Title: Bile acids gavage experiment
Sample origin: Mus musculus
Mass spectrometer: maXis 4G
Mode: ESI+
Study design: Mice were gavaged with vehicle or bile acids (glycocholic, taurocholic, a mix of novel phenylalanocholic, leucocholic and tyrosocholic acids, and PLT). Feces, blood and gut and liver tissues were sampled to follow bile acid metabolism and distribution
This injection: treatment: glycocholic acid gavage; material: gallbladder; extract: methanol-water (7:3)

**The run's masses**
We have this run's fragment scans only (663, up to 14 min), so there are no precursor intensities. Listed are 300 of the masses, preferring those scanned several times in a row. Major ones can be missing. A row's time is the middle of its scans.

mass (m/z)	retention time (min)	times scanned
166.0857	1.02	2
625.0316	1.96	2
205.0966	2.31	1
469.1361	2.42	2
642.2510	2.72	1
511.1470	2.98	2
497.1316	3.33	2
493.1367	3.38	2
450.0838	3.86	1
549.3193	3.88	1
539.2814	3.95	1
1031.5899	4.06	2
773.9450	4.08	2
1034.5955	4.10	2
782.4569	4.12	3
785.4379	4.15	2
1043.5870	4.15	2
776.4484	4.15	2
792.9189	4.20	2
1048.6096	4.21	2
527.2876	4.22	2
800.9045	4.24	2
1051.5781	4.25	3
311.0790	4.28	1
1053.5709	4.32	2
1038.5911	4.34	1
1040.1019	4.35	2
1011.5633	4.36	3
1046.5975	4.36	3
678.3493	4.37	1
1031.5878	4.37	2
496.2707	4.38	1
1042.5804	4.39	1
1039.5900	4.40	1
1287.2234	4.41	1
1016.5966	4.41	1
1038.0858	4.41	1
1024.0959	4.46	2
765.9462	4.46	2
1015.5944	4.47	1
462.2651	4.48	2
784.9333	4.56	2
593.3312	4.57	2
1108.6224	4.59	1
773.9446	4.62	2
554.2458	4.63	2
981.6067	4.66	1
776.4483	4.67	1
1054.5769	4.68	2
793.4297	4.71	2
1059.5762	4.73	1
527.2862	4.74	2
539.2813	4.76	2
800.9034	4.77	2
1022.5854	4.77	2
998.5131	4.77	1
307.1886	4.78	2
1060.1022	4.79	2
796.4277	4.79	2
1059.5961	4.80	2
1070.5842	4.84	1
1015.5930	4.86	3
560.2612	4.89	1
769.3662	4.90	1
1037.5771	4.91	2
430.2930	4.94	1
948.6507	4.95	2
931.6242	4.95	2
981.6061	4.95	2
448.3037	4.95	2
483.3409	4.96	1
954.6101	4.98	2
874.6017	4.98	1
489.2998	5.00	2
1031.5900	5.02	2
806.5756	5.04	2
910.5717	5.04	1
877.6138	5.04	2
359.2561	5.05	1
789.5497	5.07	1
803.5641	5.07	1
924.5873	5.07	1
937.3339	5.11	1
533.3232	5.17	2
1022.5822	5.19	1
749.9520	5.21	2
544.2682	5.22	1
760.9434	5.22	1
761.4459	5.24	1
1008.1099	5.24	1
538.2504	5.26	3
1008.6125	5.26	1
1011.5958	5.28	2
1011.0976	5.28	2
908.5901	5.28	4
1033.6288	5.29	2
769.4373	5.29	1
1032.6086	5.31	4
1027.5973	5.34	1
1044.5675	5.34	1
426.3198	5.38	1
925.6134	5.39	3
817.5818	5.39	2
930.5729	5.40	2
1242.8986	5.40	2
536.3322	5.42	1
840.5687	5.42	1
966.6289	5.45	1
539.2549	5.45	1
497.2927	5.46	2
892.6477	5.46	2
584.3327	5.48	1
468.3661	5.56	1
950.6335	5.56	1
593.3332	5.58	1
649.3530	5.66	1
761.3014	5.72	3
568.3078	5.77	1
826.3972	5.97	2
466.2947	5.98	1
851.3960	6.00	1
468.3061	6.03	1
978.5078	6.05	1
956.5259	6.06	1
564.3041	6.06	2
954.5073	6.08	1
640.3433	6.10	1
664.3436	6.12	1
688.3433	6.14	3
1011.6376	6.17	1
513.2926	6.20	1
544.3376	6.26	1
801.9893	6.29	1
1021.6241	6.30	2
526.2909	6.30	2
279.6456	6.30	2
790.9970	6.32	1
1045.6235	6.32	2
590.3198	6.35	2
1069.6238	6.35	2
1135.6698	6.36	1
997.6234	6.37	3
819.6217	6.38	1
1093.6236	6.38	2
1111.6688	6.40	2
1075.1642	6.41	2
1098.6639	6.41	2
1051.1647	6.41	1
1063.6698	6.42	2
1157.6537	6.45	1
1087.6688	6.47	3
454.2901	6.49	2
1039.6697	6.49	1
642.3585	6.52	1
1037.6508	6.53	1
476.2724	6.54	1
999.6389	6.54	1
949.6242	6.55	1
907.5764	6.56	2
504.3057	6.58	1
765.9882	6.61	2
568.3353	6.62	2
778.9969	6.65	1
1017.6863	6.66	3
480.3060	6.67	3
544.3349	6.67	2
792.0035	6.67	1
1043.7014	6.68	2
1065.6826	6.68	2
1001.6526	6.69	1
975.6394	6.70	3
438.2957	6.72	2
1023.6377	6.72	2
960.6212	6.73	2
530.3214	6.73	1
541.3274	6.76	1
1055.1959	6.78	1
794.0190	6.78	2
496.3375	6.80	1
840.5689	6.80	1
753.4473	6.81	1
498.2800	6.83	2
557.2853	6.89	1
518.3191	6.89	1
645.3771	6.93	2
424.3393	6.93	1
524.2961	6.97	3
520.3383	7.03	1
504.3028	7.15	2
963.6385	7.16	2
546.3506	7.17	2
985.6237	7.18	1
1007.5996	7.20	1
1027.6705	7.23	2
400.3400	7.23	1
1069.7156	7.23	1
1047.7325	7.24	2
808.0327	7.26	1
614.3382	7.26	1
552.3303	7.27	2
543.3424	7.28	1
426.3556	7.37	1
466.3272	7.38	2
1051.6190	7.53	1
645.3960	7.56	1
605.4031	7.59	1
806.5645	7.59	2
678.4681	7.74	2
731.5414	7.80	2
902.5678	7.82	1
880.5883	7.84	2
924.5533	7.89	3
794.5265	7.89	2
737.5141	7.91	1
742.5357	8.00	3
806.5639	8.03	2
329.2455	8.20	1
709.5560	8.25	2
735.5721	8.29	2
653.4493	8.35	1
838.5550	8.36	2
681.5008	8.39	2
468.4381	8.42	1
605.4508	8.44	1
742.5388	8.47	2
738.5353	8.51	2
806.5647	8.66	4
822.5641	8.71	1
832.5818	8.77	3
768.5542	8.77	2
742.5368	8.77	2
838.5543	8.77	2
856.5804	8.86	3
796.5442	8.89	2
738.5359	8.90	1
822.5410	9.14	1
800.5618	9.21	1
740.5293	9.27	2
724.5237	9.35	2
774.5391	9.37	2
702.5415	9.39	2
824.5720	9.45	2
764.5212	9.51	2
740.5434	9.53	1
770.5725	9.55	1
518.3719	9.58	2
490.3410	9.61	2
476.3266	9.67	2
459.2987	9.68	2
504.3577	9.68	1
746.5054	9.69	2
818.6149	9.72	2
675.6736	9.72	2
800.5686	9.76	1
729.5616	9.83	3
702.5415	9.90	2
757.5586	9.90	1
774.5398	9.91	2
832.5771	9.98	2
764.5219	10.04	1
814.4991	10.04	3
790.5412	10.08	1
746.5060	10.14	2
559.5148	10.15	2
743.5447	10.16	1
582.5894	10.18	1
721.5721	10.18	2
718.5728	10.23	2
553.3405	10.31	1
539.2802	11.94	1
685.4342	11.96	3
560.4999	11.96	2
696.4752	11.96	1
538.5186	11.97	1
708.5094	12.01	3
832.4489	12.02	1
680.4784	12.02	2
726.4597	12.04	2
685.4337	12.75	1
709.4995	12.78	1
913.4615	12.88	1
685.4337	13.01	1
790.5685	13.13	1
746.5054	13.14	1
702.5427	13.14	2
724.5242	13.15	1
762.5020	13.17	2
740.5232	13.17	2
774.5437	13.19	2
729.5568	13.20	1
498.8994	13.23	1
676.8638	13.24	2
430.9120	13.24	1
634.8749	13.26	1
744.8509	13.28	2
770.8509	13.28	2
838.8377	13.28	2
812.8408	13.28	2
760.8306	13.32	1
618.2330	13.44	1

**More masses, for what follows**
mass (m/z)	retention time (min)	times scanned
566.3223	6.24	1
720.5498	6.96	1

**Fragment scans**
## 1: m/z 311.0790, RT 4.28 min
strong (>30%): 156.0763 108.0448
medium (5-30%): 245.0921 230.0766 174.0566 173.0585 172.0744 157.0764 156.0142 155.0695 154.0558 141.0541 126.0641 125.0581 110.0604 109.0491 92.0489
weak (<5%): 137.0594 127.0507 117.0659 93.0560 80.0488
Tentative: Sulfadimethoxine (C12H14N4O4S, [M+H]+), COc1cc(NS(=O)(=O)c2ccc(N)cc2)nc(OC)n1, or a close isomer. The spectrum does not separate it from Sulfadoxine (COc1ncnc(NS(=O)(=O)c2ccc(N)cc2)c1OC). Compound class: Benzene and substituted derivatives.
Annotated peaks: 92.0489: C6H6N+; 108.0448: C6H6NO+; 110.0604: C6H8NO+; 127.0507: C5H7N2O2+ (loss of C7H8N2O2S); 141.0541: C7H9O3+ (loss of C5H6N4OS); 155.0695: C8H11O3+ (loss of C4H4N4OS); 156.0763: C6H10N3O2+ (loss of C6H5NO2S)

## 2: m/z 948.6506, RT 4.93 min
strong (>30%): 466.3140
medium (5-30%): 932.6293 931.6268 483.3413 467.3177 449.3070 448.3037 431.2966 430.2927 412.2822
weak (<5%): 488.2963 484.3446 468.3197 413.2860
Tentatively glycocholic acid, CC(CCC(=O)NCC(=O)O)C1CCC2C3C(O)CC4CC(O)CCC4(C)C3CC(O)C12C (C26H43NO6, [2M+NH4]+). This ion alone may not settle the call. (p = 0.63).
Annotated peaks: 412.2822: C26H38NO3+; 430.2927: C26H40NO4+; 448.3037: C26H42NO5+; 466.3140: C26H44NO6+; 483.3413: C26H47N2O6+; 931.6268: C52H87N2O12+ (loss of NH3)

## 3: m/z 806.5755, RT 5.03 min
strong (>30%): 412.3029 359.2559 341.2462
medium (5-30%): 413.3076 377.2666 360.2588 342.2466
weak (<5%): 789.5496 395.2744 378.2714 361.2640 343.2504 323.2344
[2M+NH4]+ of C23H38O5; a weak lead is Norcholic acid, CC(CC(=O)O)C1CCC2C3C(O)CC4CC(O)CCC4(C)C3CC(O)C12C or something close to it. This ion alone may not settle the call. (p = 0.56).
Annotated peaks: 341.2462: C23H33O2+; 359.2559: C23H35O3+; 377.2666: C23H37O4+; 412.3029: C23H42NO5+

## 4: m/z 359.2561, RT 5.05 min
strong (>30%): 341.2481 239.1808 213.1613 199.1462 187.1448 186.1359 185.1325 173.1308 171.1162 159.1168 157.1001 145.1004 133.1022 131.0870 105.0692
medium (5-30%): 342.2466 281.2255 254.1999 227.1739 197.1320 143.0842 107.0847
Appears at about the same time as scan 3, and the two masses fit one molecule, C23H38O5, as [2M+NH4]+ there and [M+H-2H2O]+ here. Likely Norcholic acid, CC(CC(=O)O)C1CCC2C3C(O)CC4CC(O)CCC4(C)C3CC(O)C12C (C23H38O5, [M+H-2H2O]+).

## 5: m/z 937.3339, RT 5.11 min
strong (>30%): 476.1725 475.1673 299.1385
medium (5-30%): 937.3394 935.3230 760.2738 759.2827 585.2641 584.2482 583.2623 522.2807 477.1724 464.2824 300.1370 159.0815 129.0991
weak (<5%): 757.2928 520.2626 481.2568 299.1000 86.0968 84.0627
[M+H]+ of C45H52N4O18; a weak lead is Bilirubin diglucuronide, C=CC1=C(C)C(=Cc2[nH]c(Cc3[nH]c(C=C4NC(=O)C(C)=C4C=C)c(C)c3CCC(=O)OC3OC(C(=O)O)C(O)C(O)C3O)c(CCC(=O)OC3OC(C(=O)O)C(O)C(O)C3O)c2C)NC1=O or something close to it. (p = 0.52). Likely class: Tetrapyrroles and derivatives.
Annotated peaks: 86.0968: C5H12N+; 299.1385: C17H19N2O3+; 300.1370: C21H18NO+; 937.3394: C45H53N4O18+ (precursor)
Structure candidates for C45H52N4O18 [M+H]+, most likely first: 0.30 Bilirubin diglucuronide, C=CC1=C(C)C(=Cc2[nH]c(Cc3[nH]c(C=C4NC(=O)C(C)=C4C=C)c(C)c3CCC(=O)OC3OC(C(=O)O)C(O)C(O)C3O)c(CCC(=O)OC3OC(C(=O)O)C(O)C(O)C3O)c2C)NC1=O; 0.04 C=CC1=C(C)C(OC(=O)C2OC(O)C(O)C(O)C2O)=NC1=Cc1[nH]c(Cc2[nH]c(C=C3N=C(OC(=O)C4OC(O)C(O)C(O)C4O)C(C=C)=C3C)c(C)c2CCC(=O)O)c(CCC(=O)O)c1C; 0.66 something else

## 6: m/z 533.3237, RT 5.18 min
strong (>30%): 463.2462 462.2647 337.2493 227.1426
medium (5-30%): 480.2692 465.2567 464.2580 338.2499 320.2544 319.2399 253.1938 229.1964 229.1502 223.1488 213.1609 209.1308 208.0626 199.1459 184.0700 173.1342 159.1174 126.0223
[M+NH4]+ of C26H45NO7S; probably Taurocholic acid, CC(CCC(=O)NCCS(=O)(=O)O)C1CCC2C3C(O)CC4CC(O)CCC4(C)C3CC(O)C12C or a near isomer. (p = 0.89). Likely class: Steroids and steroid derivatives.
Annotated peaks: 126.0223: C2H8NO3S+; 208.0626: C7H14NO4S+; 227.1426: C16H19O+; 253.1938: C19H25+; 462.2647: C26H40NO4S+; 463.2462: C21H39N2O7S+ (loss of C5H10); 464.2580: C26H40O5S+•
Structure candidates for C26H45NO7S [M+NH4]+, most likely first: 0.48 Taurocholic acid, CC(CCC(=O)NCCS(=O)(=O)O)C1CCC2C3C(O)CC4CC(O)CCC4(C)C3CC(O)C12C; 0.09 CC(CCC(=O)NCCS(=O)(=O)O)C1CCC2C3(O)CCC4CC(O)CCC4(C)C3CC(O)C12C; 0.04 CC(CCC(=O)NCCS(=O)(=O)O)C1CCC2C3CC(O)C4CC(O)CCC4(C)C3CC(O)C12C; 0.03 CC1CC(O)CC2CC(O)C3C(CC(O)C4(C)C(C(C)CCC(=O)NCCS(=O)(=O)O)CCC34)C12; 0.36 something else

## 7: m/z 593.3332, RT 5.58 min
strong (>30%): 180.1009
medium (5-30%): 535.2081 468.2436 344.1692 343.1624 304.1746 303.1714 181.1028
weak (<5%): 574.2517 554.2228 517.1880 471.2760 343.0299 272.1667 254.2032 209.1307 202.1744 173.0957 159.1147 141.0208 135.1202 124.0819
Tentatively Urobilinogen, CCC1=C(C)C(Cc2[nH]c(Cc3[nH]c(CC4NC(=O)C(C)=C4CC)c(C)c3CCC(=O)O)c(CCC(=O)O)c2C)NC1=O (C33H44N4O6, [M+H]+). (p = 0.60). Likely class: Tetrapyrroles and derivatives.
Annotated peaks: 180.1009: C10H14NO2+; 303.1714: C20H21N3+•; 343.1624: C19H23N2O4+
Structure candidates for C33H44N4O6 [M+H]+, most likely first: 0.60 Urobilinogen, CCC1=C(C)C(Cc2[nH]c(Cc3[nH]c(CC4NC(=O)C(C)=C4CC)c(C)c3CCC(=O)O)c(CCC(=O)O)c2C)NC1=O; 0.06 CCC1=C(C)C(Cc2[nH]c(Cc3[nH]c(CC4NC(=O)C(CC)=C4C)c(C)c3CCC(=O)O)c(CCC(=O)O)c2C)NC1=O; 0.34 something else

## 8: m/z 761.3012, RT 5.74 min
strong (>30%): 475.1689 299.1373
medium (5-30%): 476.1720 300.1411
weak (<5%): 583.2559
[M+H]+ of C39H44N4O12; a weak lead is Bilirubin glucuronide, C=CC1=C(C)C(=Cc2[nH]c(Cc3[nH]c(C=C4NC(=O)C(C)=C4C=C)c(C)c3CCC(=O)O)c(CCC(=O)OC3OC(C(=O)O)C(O)C(O)C3O)c2C)NC1=O or something close to it. (p = 0.53). Likely class: Tetrapyrroles and derivatives.
Annotated peaks: 299.1373: C17H19N2O3+; 475.1689: C23H27N2O9+
Structure candidates for C39H44N4O12 [M+H]+, most likely first: 0.23 Bilirubin glucuronide, C=CC1=C(C)C(=Cc2[nH]c(Cc3[nH]c(C=C4NC(=O)C(C)=C4C=C)c(C)c3CCC(=O)O)c(CCC(=O)OC3OC(C(=O)O)C(O)C(O)C3O)c2C)NC1=O; 0.21 mono(glucosyluronic acid)bilirubin, C=CC1=C(C)C(=Cc2[nH]c(Cc3[nH]c(C=C4NC(=O)C(C)=C4C=C)c(C)c3CCC(=O)OC3OC(C(=O)O)C(O)C(O)C3O)c(CCC(=O)O)c2C)NC1=O; 0.03 C=CC1=C(C)C(=Cc2[nH]c(Cc3[nH]c(C=C4NC(=O)C(C)=C4C=C)c(C)c3CCC(=O)O)c(CCC(=O)OC3C(O)C(O)OC(C(=O)O)C3O)c2C)NC1=O; 0.03 C=CC1=C(C)C(=Cc2[nH]c(Cc3[nH]c(C=C4NC(=O)C(C)=C4C=C)c(C)c3CCC(=O)O)c(CCC(=O)OC3C(O)OC(C(=O)O)C(O)C3O)c2C)NC1=O; 0.50 something else

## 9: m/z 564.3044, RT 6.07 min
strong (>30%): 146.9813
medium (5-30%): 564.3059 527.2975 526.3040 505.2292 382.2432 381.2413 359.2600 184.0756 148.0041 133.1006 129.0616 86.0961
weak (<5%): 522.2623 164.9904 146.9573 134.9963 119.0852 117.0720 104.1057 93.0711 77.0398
Likely the lipid LPC 20:5 (C28H48NO7P, [M+Na]+). (p = 0.76).
Annotated peaks: 86.0961: C5H12N+; 104.1057: C5H14NO+; 119.0852: C9H11+; 133.1006: C10H13+; 146.9813: C2H5NaO4P+; 381.2413: C25H33O3+; 505.2292: C25H39NaO7P+ (loss of C3H9N); 564.3059: C28H48NNaO7P+ (precursor)

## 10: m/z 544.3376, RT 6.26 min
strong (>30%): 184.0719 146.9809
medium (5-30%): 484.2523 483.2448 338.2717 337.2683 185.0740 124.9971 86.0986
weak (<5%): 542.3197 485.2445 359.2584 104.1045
Likely the lipid LPC 20:4 (C28H50NO7P, [M+H]+). (p = 0.71)

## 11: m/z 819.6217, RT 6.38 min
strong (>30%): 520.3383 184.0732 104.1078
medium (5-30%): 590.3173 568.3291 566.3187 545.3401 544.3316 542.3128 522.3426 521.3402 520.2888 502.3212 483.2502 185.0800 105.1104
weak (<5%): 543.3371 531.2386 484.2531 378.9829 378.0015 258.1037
Tentatively the lipid PC 36:2;O (C44H84NO9P, [M+NH4]+). (p = 0.62).
Annotated peaks: 185.0800: C9H13O4+; 520.3383: C26H51NO7P+; 543.3371: C24H52N2O9P+

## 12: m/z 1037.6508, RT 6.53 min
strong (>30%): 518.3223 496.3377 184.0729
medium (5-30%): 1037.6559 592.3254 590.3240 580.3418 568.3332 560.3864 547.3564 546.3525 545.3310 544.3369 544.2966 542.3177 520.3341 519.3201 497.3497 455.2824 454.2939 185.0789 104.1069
Tentatively the lipid LPC 17:1 (C25H50NO7P, [2M+Na]+). This ion alone may not settle the call. (p = 0.63).
Annotated peaks: 104.1069: C5H14NO+; 1037.6559: C50H100N2NaO14P2+ (precursor)

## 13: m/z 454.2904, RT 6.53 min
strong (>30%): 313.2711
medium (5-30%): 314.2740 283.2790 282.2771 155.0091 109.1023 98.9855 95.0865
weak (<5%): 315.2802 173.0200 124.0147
Fragments are those of a lysophosphatidylethanolamine. Mass fits LPE 16:0, C21H44NO7P, as [M+H]+.
Annotated peaks: 155.0091: C3H8O5P+; 173.0200: C3H10O6P+; 282.2771: C18H36NO+ (loss of C3H9O6P)

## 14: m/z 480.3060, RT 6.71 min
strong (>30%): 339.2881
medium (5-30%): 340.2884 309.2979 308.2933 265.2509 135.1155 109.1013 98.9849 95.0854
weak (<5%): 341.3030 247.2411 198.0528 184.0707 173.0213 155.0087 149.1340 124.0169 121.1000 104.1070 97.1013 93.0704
LPE 18:1, C23H46NO7P, [M+H]+; lysophosphatidylethanolamine by its class-specific fragments.
Annotated peaks: 95.0854: C7H11+; 97.1013: C7H13+; 98.9849: H4O4P+; 109.1013: C8H13+; 121.1000: C9H13+; 135.1155: C10H15+; 265.2509: C18H33O+; 308.2933: C20H38NO+ (loss of C3H9O6P); 339.2881: C21H39O3+ (loss of C2H8NO4P)

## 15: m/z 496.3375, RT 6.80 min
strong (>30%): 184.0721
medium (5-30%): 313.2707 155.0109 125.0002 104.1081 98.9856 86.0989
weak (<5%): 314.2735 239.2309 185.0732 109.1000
Fragments are those of a lysophosphatidylcholine. Mass fits LPC 16:0, C24H50NO7P, as [M+H]+. The spectrum gives chain length, not branching or attachment site.
Annotated peaks: 125.0002: C2H6O4P+; 155.0109: C3H8O5P+

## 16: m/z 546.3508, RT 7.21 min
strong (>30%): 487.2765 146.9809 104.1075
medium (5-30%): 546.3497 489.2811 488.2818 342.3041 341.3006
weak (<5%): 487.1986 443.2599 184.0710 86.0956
C26H54NO7P, seen as [M+Na]+: LPC 18:0. Class: lysophosphatidylcholine.
Annotated peaks: 86.0956: C5H12N+; 104.1075: C5H14NO+; 146.9809: C2H5NaO4P+; 487.2765: C23H45NaO7P+ (loss of C3H9N); 546.3497: C26H54NNaO7P+ (precursor)

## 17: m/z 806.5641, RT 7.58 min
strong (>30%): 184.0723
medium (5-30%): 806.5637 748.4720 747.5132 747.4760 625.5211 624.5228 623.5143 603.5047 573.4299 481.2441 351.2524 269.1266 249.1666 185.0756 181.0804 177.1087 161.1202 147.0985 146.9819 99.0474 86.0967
Lipid PC 38:6 (C46H80NO8P, [M+H]+); chains and positions are not fixed. (p = 1.00).
Annotated peaks: 86.0967: C5H12N+; 351.2524: C21H35O4+; 806.5637: C46H81NO8P+ (precursor)

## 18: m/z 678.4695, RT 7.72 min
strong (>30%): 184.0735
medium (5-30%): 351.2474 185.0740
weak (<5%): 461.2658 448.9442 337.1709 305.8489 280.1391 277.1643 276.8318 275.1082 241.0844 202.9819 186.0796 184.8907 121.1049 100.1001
Tentatively the lipid PC 27:1;O (C35H68NO9P, [M+H]+). (p = 0.69)

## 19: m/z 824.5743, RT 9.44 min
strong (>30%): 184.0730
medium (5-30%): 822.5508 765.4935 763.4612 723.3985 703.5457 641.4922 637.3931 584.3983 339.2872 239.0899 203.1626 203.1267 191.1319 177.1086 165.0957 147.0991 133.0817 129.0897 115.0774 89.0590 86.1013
Likely the lipid PC 38:5;O (C46H82NO9P, [M+H]+). (p = 0.76).
Annotated peaks: 129.0897: C7H13O2+; 203.1267: C10H19O4+; 203.1626: C11H23O3+; 239.0899: C12H15O5+; 339.2872: C21H39O3+; 641.4922: C44H65O3+

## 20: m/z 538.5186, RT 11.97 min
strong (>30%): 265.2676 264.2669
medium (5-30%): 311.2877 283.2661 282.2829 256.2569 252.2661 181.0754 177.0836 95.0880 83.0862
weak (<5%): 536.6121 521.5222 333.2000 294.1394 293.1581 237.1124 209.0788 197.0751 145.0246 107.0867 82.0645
Tentatively the lipid Cer 34:1;O2 (C34H67NO3, [M+H]+). This scan alone may not settle the call. (p = 0.54).
Annotated peaks: 82.0645: C5H8N+; 83.0862: C6H11+; 264.2669: C18H34N+

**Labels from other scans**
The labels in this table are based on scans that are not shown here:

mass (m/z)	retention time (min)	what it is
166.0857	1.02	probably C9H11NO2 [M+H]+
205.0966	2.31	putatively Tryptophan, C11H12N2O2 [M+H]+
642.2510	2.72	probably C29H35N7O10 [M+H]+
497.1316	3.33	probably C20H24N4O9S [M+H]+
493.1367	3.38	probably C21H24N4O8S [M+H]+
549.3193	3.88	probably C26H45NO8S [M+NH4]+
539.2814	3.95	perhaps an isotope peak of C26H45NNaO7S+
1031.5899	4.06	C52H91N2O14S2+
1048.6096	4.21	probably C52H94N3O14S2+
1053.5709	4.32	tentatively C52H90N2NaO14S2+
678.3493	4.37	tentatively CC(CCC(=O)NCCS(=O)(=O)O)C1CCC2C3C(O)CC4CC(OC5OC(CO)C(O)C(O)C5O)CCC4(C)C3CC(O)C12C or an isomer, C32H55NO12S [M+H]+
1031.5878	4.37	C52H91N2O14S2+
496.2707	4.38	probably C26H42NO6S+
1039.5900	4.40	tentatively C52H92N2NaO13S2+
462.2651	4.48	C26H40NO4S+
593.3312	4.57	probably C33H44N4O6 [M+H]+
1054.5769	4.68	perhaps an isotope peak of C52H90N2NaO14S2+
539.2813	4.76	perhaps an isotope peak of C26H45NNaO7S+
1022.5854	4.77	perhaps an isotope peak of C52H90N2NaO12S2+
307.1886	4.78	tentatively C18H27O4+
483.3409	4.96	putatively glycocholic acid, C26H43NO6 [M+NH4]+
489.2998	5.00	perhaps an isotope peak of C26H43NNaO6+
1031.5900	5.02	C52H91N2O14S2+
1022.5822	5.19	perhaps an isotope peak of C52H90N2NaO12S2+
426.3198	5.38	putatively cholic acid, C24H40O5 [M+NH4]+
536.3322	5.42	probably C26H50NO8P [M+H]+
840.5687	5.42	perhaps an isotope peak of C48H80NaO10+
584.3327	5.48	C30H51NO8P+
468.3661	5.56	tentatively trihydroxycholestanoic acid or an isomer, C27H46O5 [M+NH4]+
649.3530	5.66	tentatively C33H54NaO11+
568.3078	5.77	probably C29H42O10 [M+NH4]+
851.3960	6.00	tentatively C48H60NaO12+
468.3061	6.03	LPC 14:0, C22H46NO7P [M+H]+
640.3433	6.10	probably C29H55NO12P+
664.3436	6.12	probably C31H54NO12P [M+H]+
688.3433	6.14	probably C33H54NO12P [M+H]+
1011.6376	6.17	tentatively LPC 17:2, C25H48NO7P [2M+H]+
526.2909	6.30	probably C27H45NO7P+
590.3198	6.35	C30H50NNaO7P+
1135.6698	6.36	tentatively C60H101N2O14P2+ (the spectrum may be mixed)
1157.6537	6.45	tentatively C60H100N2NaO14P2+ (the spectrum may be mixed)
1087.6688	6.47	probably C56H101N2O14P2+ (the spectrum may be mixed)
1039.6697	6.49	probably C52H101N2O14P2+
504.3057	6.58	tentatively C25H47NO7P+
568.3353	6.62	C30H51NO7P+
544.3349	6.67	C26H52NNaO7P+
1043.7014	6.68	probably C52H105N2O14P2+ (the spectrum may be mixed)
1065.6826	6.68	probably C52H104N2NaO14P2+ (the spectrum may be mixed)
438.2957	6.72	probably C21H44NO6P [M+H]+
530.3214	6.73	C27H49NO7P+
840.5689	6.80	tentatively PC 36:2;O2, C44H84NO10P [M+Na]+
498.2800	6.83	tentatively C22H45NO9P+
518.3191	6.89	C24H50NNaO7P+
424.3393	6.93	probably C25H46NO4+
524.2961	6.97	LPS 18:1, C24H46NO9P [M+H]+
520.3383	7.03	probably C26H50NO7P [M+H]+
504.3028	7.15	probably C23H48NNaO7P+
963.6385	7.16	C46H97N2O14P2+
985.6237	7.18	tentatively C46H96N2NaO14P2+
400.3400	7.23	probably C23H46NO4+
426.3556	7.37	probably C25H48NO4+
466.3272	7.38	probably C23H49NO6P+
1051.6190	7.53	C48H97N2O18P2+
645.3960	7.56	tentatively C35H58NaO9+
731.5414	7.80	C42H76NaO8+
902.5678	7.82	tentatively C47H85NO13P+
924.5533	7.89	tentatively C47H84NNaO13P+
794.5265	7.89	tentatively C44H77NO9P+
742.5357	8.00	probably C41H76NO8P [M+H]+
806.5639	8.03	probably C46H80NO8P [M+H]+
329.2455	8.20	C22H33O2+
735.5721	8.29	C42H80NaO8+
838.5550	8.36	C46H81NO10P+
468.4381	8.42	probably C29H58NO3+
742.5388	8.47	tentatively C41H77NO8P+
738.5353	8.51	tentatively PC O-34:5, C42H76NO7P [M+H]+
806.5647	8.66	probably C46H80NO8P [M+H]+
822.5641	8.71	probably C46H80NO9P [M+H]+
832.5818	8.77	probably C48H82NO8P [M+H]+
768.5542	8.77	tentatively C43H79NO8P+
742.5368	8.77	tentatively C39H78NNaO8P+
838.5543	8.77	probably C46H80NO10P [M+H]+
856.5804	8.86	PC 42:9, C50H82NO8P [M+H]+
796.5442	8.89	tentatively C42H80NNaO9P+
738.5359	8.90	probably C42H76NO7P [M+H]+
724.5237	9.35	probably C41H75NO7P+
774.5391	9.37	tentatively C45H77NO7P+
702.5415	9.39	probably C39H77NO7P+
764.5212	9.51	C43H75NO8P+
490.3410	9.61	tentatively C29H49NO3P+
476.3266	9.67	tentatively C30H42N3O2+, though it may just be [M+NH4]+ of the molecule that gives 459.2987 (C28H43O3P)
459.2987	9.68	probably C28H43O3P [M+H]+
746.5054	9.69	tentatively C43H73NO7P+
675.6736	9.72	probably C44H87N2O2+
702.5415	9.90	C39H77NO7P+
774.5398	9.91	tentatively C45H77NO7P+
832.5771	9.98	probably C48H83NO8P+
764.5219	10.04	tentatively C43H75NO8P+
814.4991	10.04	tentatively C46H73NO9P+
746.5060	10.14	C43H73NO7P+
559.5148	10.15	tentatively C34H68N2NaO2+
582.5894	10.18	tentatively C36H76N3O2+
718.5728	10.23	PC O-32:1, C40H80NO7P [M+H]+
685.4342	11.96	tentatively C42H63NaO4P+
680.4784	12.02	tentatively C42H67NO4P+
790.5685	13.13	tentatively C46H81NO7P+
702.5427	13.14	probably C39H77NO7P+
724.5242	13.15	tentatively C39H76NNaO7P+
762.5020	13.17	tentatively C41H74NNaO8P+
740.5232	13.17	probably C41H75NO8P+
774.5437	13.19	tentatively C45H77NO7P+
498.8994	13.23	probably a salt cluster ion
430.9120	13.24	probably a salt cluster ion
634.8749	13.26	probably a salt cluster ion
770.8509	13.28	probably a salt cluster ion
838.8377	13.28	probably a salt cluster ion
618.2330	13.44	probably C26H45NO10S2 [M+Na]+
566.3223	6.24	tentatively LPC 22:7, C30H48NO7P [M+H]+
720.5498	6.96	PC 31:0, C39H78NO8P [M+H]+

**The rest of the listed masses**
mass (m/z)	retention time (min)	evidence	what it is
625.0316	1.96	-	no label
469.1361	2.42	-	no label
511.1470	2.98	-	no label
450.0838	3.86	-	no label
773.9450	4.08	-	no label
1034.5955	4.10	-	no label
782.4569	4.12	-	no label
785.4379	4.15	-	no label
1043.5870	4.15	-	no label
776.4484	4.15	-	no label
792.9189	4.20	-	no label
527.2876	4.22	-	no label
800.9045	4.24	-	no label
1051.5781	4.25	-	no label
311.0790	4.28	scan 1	tentatively Sulfadimethoxine or an isomer, C12H14N4O4S [M+H]+, often an added standard
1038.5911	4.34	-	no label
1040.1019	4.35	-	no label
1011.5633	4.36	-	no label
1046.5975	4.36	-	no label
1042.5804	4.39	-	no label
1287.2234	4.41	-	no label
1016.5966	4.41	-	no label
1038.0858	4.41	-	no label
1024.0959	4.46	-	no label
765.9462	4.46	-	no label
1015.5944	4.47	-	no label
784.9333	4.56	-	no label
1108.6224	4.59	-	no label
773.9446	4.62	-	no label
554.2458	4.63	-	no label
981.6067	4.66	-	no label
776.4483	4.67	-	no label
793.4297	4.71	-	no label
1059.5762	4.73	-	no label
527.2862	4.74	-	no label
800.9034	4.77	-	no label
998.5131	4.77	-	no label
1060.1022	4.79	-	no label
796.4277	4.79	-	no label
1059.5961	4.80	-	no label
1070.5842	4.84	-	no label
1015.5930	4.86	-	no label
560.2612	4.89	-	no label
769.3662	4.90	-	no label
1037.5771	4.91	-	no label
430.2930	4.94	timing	probably [M+H-2H2O]+ of the molecule that gives 483.3409 (putatively glycocholic acid)
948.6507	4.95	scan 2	tentatively glycocholic acid, C26H43NO6 [2M+NH4]+
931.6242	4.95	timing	probably [2M+H]+ of the molecule that gives 483.3409 (putatively glycocholic acid)
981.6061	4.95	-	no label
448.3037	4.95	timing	probably [M+H-H2O]+ of the molecule that gives 483.3409 (putatively glycocholic acid)
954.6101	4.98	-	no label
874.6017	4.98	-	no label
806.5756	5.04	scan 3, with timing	probably [2M+NH4]+ of the molecule that gives 359.2561 (likely Norcholic acid)
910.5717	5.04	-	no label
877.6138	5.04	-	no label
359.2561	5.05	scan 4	likely Norcholic acid, C23H38O5 [M+H-2H2O]+
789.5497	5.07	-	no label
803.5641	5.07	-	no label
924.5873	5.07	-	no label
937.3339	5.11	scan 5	tentatively Bilirubin diglucuronide or an isomer, C45H52N4O18 [M+H]+
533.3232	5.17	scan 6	likely Taurocholic acid or an isomer, C26H45NO7S [M+NH4]+
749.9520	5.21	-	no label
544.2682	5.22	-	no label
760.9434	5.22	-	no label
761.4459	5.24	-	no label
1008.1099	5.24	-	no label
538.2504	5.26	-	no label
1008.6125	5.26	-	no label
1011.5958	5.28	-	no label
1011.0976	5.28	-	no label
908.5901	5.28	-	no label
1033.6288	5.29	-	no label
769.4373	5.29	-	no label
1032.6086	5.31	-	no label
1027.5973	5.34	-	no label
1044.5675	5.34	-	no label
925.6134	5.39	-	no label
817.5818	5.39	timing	probably [2M+H]+ of the molecule that gives 426.3198 (putatively cholic acid)
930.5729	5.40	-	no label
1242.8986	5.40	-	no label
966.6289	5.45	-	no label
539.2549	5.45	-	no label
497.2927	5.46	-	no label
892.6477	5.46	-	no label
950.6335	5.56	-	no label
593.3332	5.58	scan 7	tentatively Urobilinogen, C33H44N4O6 [M+H]+
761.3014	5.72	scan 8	tentatively Bilirubin glucuronide or an isomer, C39H44N4O12 [M+H]+
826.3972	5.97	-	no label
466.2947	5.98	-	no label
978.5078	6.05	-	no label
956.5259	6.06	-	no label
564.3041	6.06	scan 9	likely LPC 20:5, C28H48NO7P [M+Na]+
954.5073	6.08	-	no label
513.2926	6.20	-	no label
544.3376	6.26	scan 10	likely LPC 20:4, C28H50NO7P [M+H]+
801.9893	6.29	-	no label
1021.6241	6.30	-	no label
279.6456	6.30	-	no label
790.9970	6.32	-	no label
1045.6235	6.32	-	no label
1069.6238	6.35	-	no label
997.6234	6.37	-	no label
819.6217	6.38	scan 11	tentatively PC 36:2;O, C44H84NO9P [M+NH4]+
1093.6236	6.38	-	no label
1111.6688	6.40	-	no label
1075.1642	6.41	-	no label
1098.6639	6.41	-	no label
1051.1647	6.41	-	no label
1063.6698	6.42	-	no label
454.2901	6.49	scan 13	LPE 16:0, C21H44NO7P [M+H]+
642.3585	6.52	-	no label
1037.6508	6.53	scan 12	tentatively LPC 17:1, C25H50NO7P [2M+Na]+
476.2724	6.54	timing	probably [M+Na]+ of the molecule that gives 454.2901 (LPE 16:0)
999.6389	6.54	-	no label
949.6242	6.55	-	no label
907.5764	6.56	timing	probably [2M+H]+ of the molecule that gives 454.2901 (LPE 16:0)
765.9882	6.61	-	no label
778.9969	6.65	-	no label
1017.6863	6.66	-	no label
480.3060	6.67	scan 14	LPE 18:1, C23H46NO7P [M+H]+
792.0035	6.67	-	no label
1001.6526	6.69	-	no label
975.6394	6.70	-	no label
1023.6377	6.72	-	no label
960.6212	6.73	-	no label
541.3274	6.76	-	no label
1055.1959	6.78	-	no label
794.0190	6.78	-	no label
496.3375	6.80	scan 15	LPC 16:0, C24H50NO7P [M+H]+
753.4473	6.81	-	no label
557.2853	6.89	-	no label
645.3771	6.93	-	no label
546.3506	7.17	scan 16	putatively LPC 18:0, C26H54NO7P [M+Na]+
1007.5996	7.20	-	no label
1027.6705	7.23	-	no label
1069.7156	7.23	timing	probably [2M+Na]+ of the molecule that gives 546.3506 (putatively LPC 18:0)
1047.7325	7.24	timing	probably [2M+H]+ of the molecule that gives 546.3506 (putatively LPC 18:0)
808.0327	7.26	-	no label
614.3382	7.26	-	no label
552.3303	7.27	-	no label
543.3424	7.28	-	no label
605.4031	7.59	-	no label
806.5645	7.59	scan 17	PC 38:6, C46H80NO8P [M+H]+
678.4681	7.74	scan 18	tentatively PC 27:1;O, C35H68NO9P [M+H]+
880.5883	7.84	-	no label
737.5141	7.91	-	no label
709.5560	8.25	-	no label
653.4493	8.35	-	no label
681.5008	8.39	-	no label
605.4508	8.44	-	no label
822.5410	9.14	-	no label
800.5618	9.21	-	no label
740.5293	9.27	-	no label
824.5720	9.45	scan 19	likely PC 38:5;O, C46H82NO9P [M+H]+
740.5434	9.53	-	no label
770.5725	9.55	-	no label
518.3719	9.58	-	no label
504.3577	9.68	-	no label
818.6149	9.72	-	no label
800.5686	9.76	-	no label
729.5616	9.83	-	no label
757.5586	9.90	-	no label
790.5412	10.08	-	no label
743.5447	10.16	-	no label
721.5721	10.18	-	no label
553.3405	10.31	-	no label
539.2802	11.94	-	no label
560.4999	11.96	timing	probably [M+Na]+ of the molecule that gives 538.5186 (tentatively Cer 34:1;O2)
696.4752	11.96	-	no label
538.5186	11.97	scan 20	tentatively Cer 34:1;O2, C34H67NO3 [M+H]+
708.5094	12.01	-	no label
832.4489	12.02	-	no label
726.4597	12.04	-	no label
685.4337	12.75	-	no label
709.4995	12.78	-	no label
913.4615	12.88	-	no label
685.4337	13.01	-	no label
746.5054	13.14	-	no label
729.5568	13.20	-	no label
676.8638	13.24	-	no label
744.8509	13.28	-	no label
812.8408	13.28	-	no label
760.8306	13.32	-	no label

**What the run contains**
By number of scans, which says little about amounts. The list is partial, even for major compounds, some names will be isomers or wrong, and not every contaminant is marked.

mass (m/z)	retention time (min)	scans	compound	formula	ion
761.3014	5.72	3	tentatively Bilirubin glucuronide or an isomer	C39H44N4O12	[M+H]+
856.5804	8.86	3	PC 42:9	C50H82NO8P	[M+H]+
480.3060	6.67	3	LPE 18:1	C23H46NO7P	[M+H]+
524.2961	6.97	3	LPS 18:1	C24H46NO9P	[M+H]+
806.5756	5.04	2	likely Norcholic acid	C23H38O5	probably [2M+NH4]+
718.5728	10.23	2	PC O-32:1	C40H80NO7P	[M+H]+
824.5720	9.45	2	likely PC 38:5;O	C46H82NO9P	[M+H]+
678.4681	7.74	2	tentatively PC 27:1;O	C35H68NO9P	[M+H]+
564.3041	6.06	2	likely LPC 20:5	C28H48NO7P	[M+Na]+
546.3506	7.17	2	putatively LPC 18:0	C26H54NO7P	[M+Na]+
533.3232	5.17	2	likely Taurocholic acid or an isomer	C26H45NO7S	[M+NH4]+
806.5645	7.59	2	PC 38:6	C46H80NO8P	[M+H]+
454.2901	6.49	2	LPE 16:0	C21H44NO7P	[M+H]+
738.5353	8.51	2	tentatively PC O-34:5	C42H76NO7P	[M+H]+
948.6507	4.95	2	tentatively glycocholic acid	C26H43NO6	[2M+NH4]+
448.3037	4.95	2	putatively glycocholic acid	C26H43NO6	probably [M+H-H2O]+
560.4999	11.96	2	tentatively Cer 34:1;O2	C34H67NO3	probably [M+Na]+
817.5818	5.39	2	putatively cholic acid	C24H40O5	probably [2M+H]+
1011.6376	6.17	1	tentatively LPC 17:2	C25H48NO7P	[2M+H]+
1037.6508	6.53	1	tentatively LPC 17:1	C25H50NO7P	[2M+Na]+
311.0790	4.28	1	tentatively Sulfadimethoxine or an isomer, often an added standard	C12H14N4O4S	[M+H]+
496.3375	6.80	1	LPC 16:0	C24H50NO7P	[M+H]+
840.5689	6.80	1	tentatively PC 36:2;O2	C44H84NO10P	[M+Na]+
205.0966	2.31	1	putatively Tryptophan	C11H12N2O2	[M+H]+
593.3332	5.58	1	tentatively Urobilinogen	C33H44N4O6	[M+H]+
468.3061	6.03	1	LPC 14:0	C22H46NO7P	[M+H]+
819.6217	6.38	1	tentatively PC 36:2;O	C44H84NO9P	[M+NH4]+
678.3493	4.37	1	tentatively CC(CCC(=O)NCCS(=O)(=O)O)C1CCC2C3C(O)CC4CC(OC5OC(CO)C(O)C(O)C5O)CCC4(C)C3CC(O)C12C or an isomer	C32H55NO12S	[M+H]+
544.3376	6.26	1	likely LPC 20:4	C28H50NO7P	[M+H]+
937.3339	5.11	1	tentatively Bilirubin diglucuronide or an isomer	C45H52N4O18	[M+H]+
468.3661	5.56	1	tentatively trihydroxycholestanoic acid or an isomer	C27H46O5	[M+NH4]+
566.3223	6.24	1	tentatively LPC 22:7	C30H48NO7P	[M+H]+
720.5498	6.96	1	PC 31:0	C39H78NO8P	[M+H]+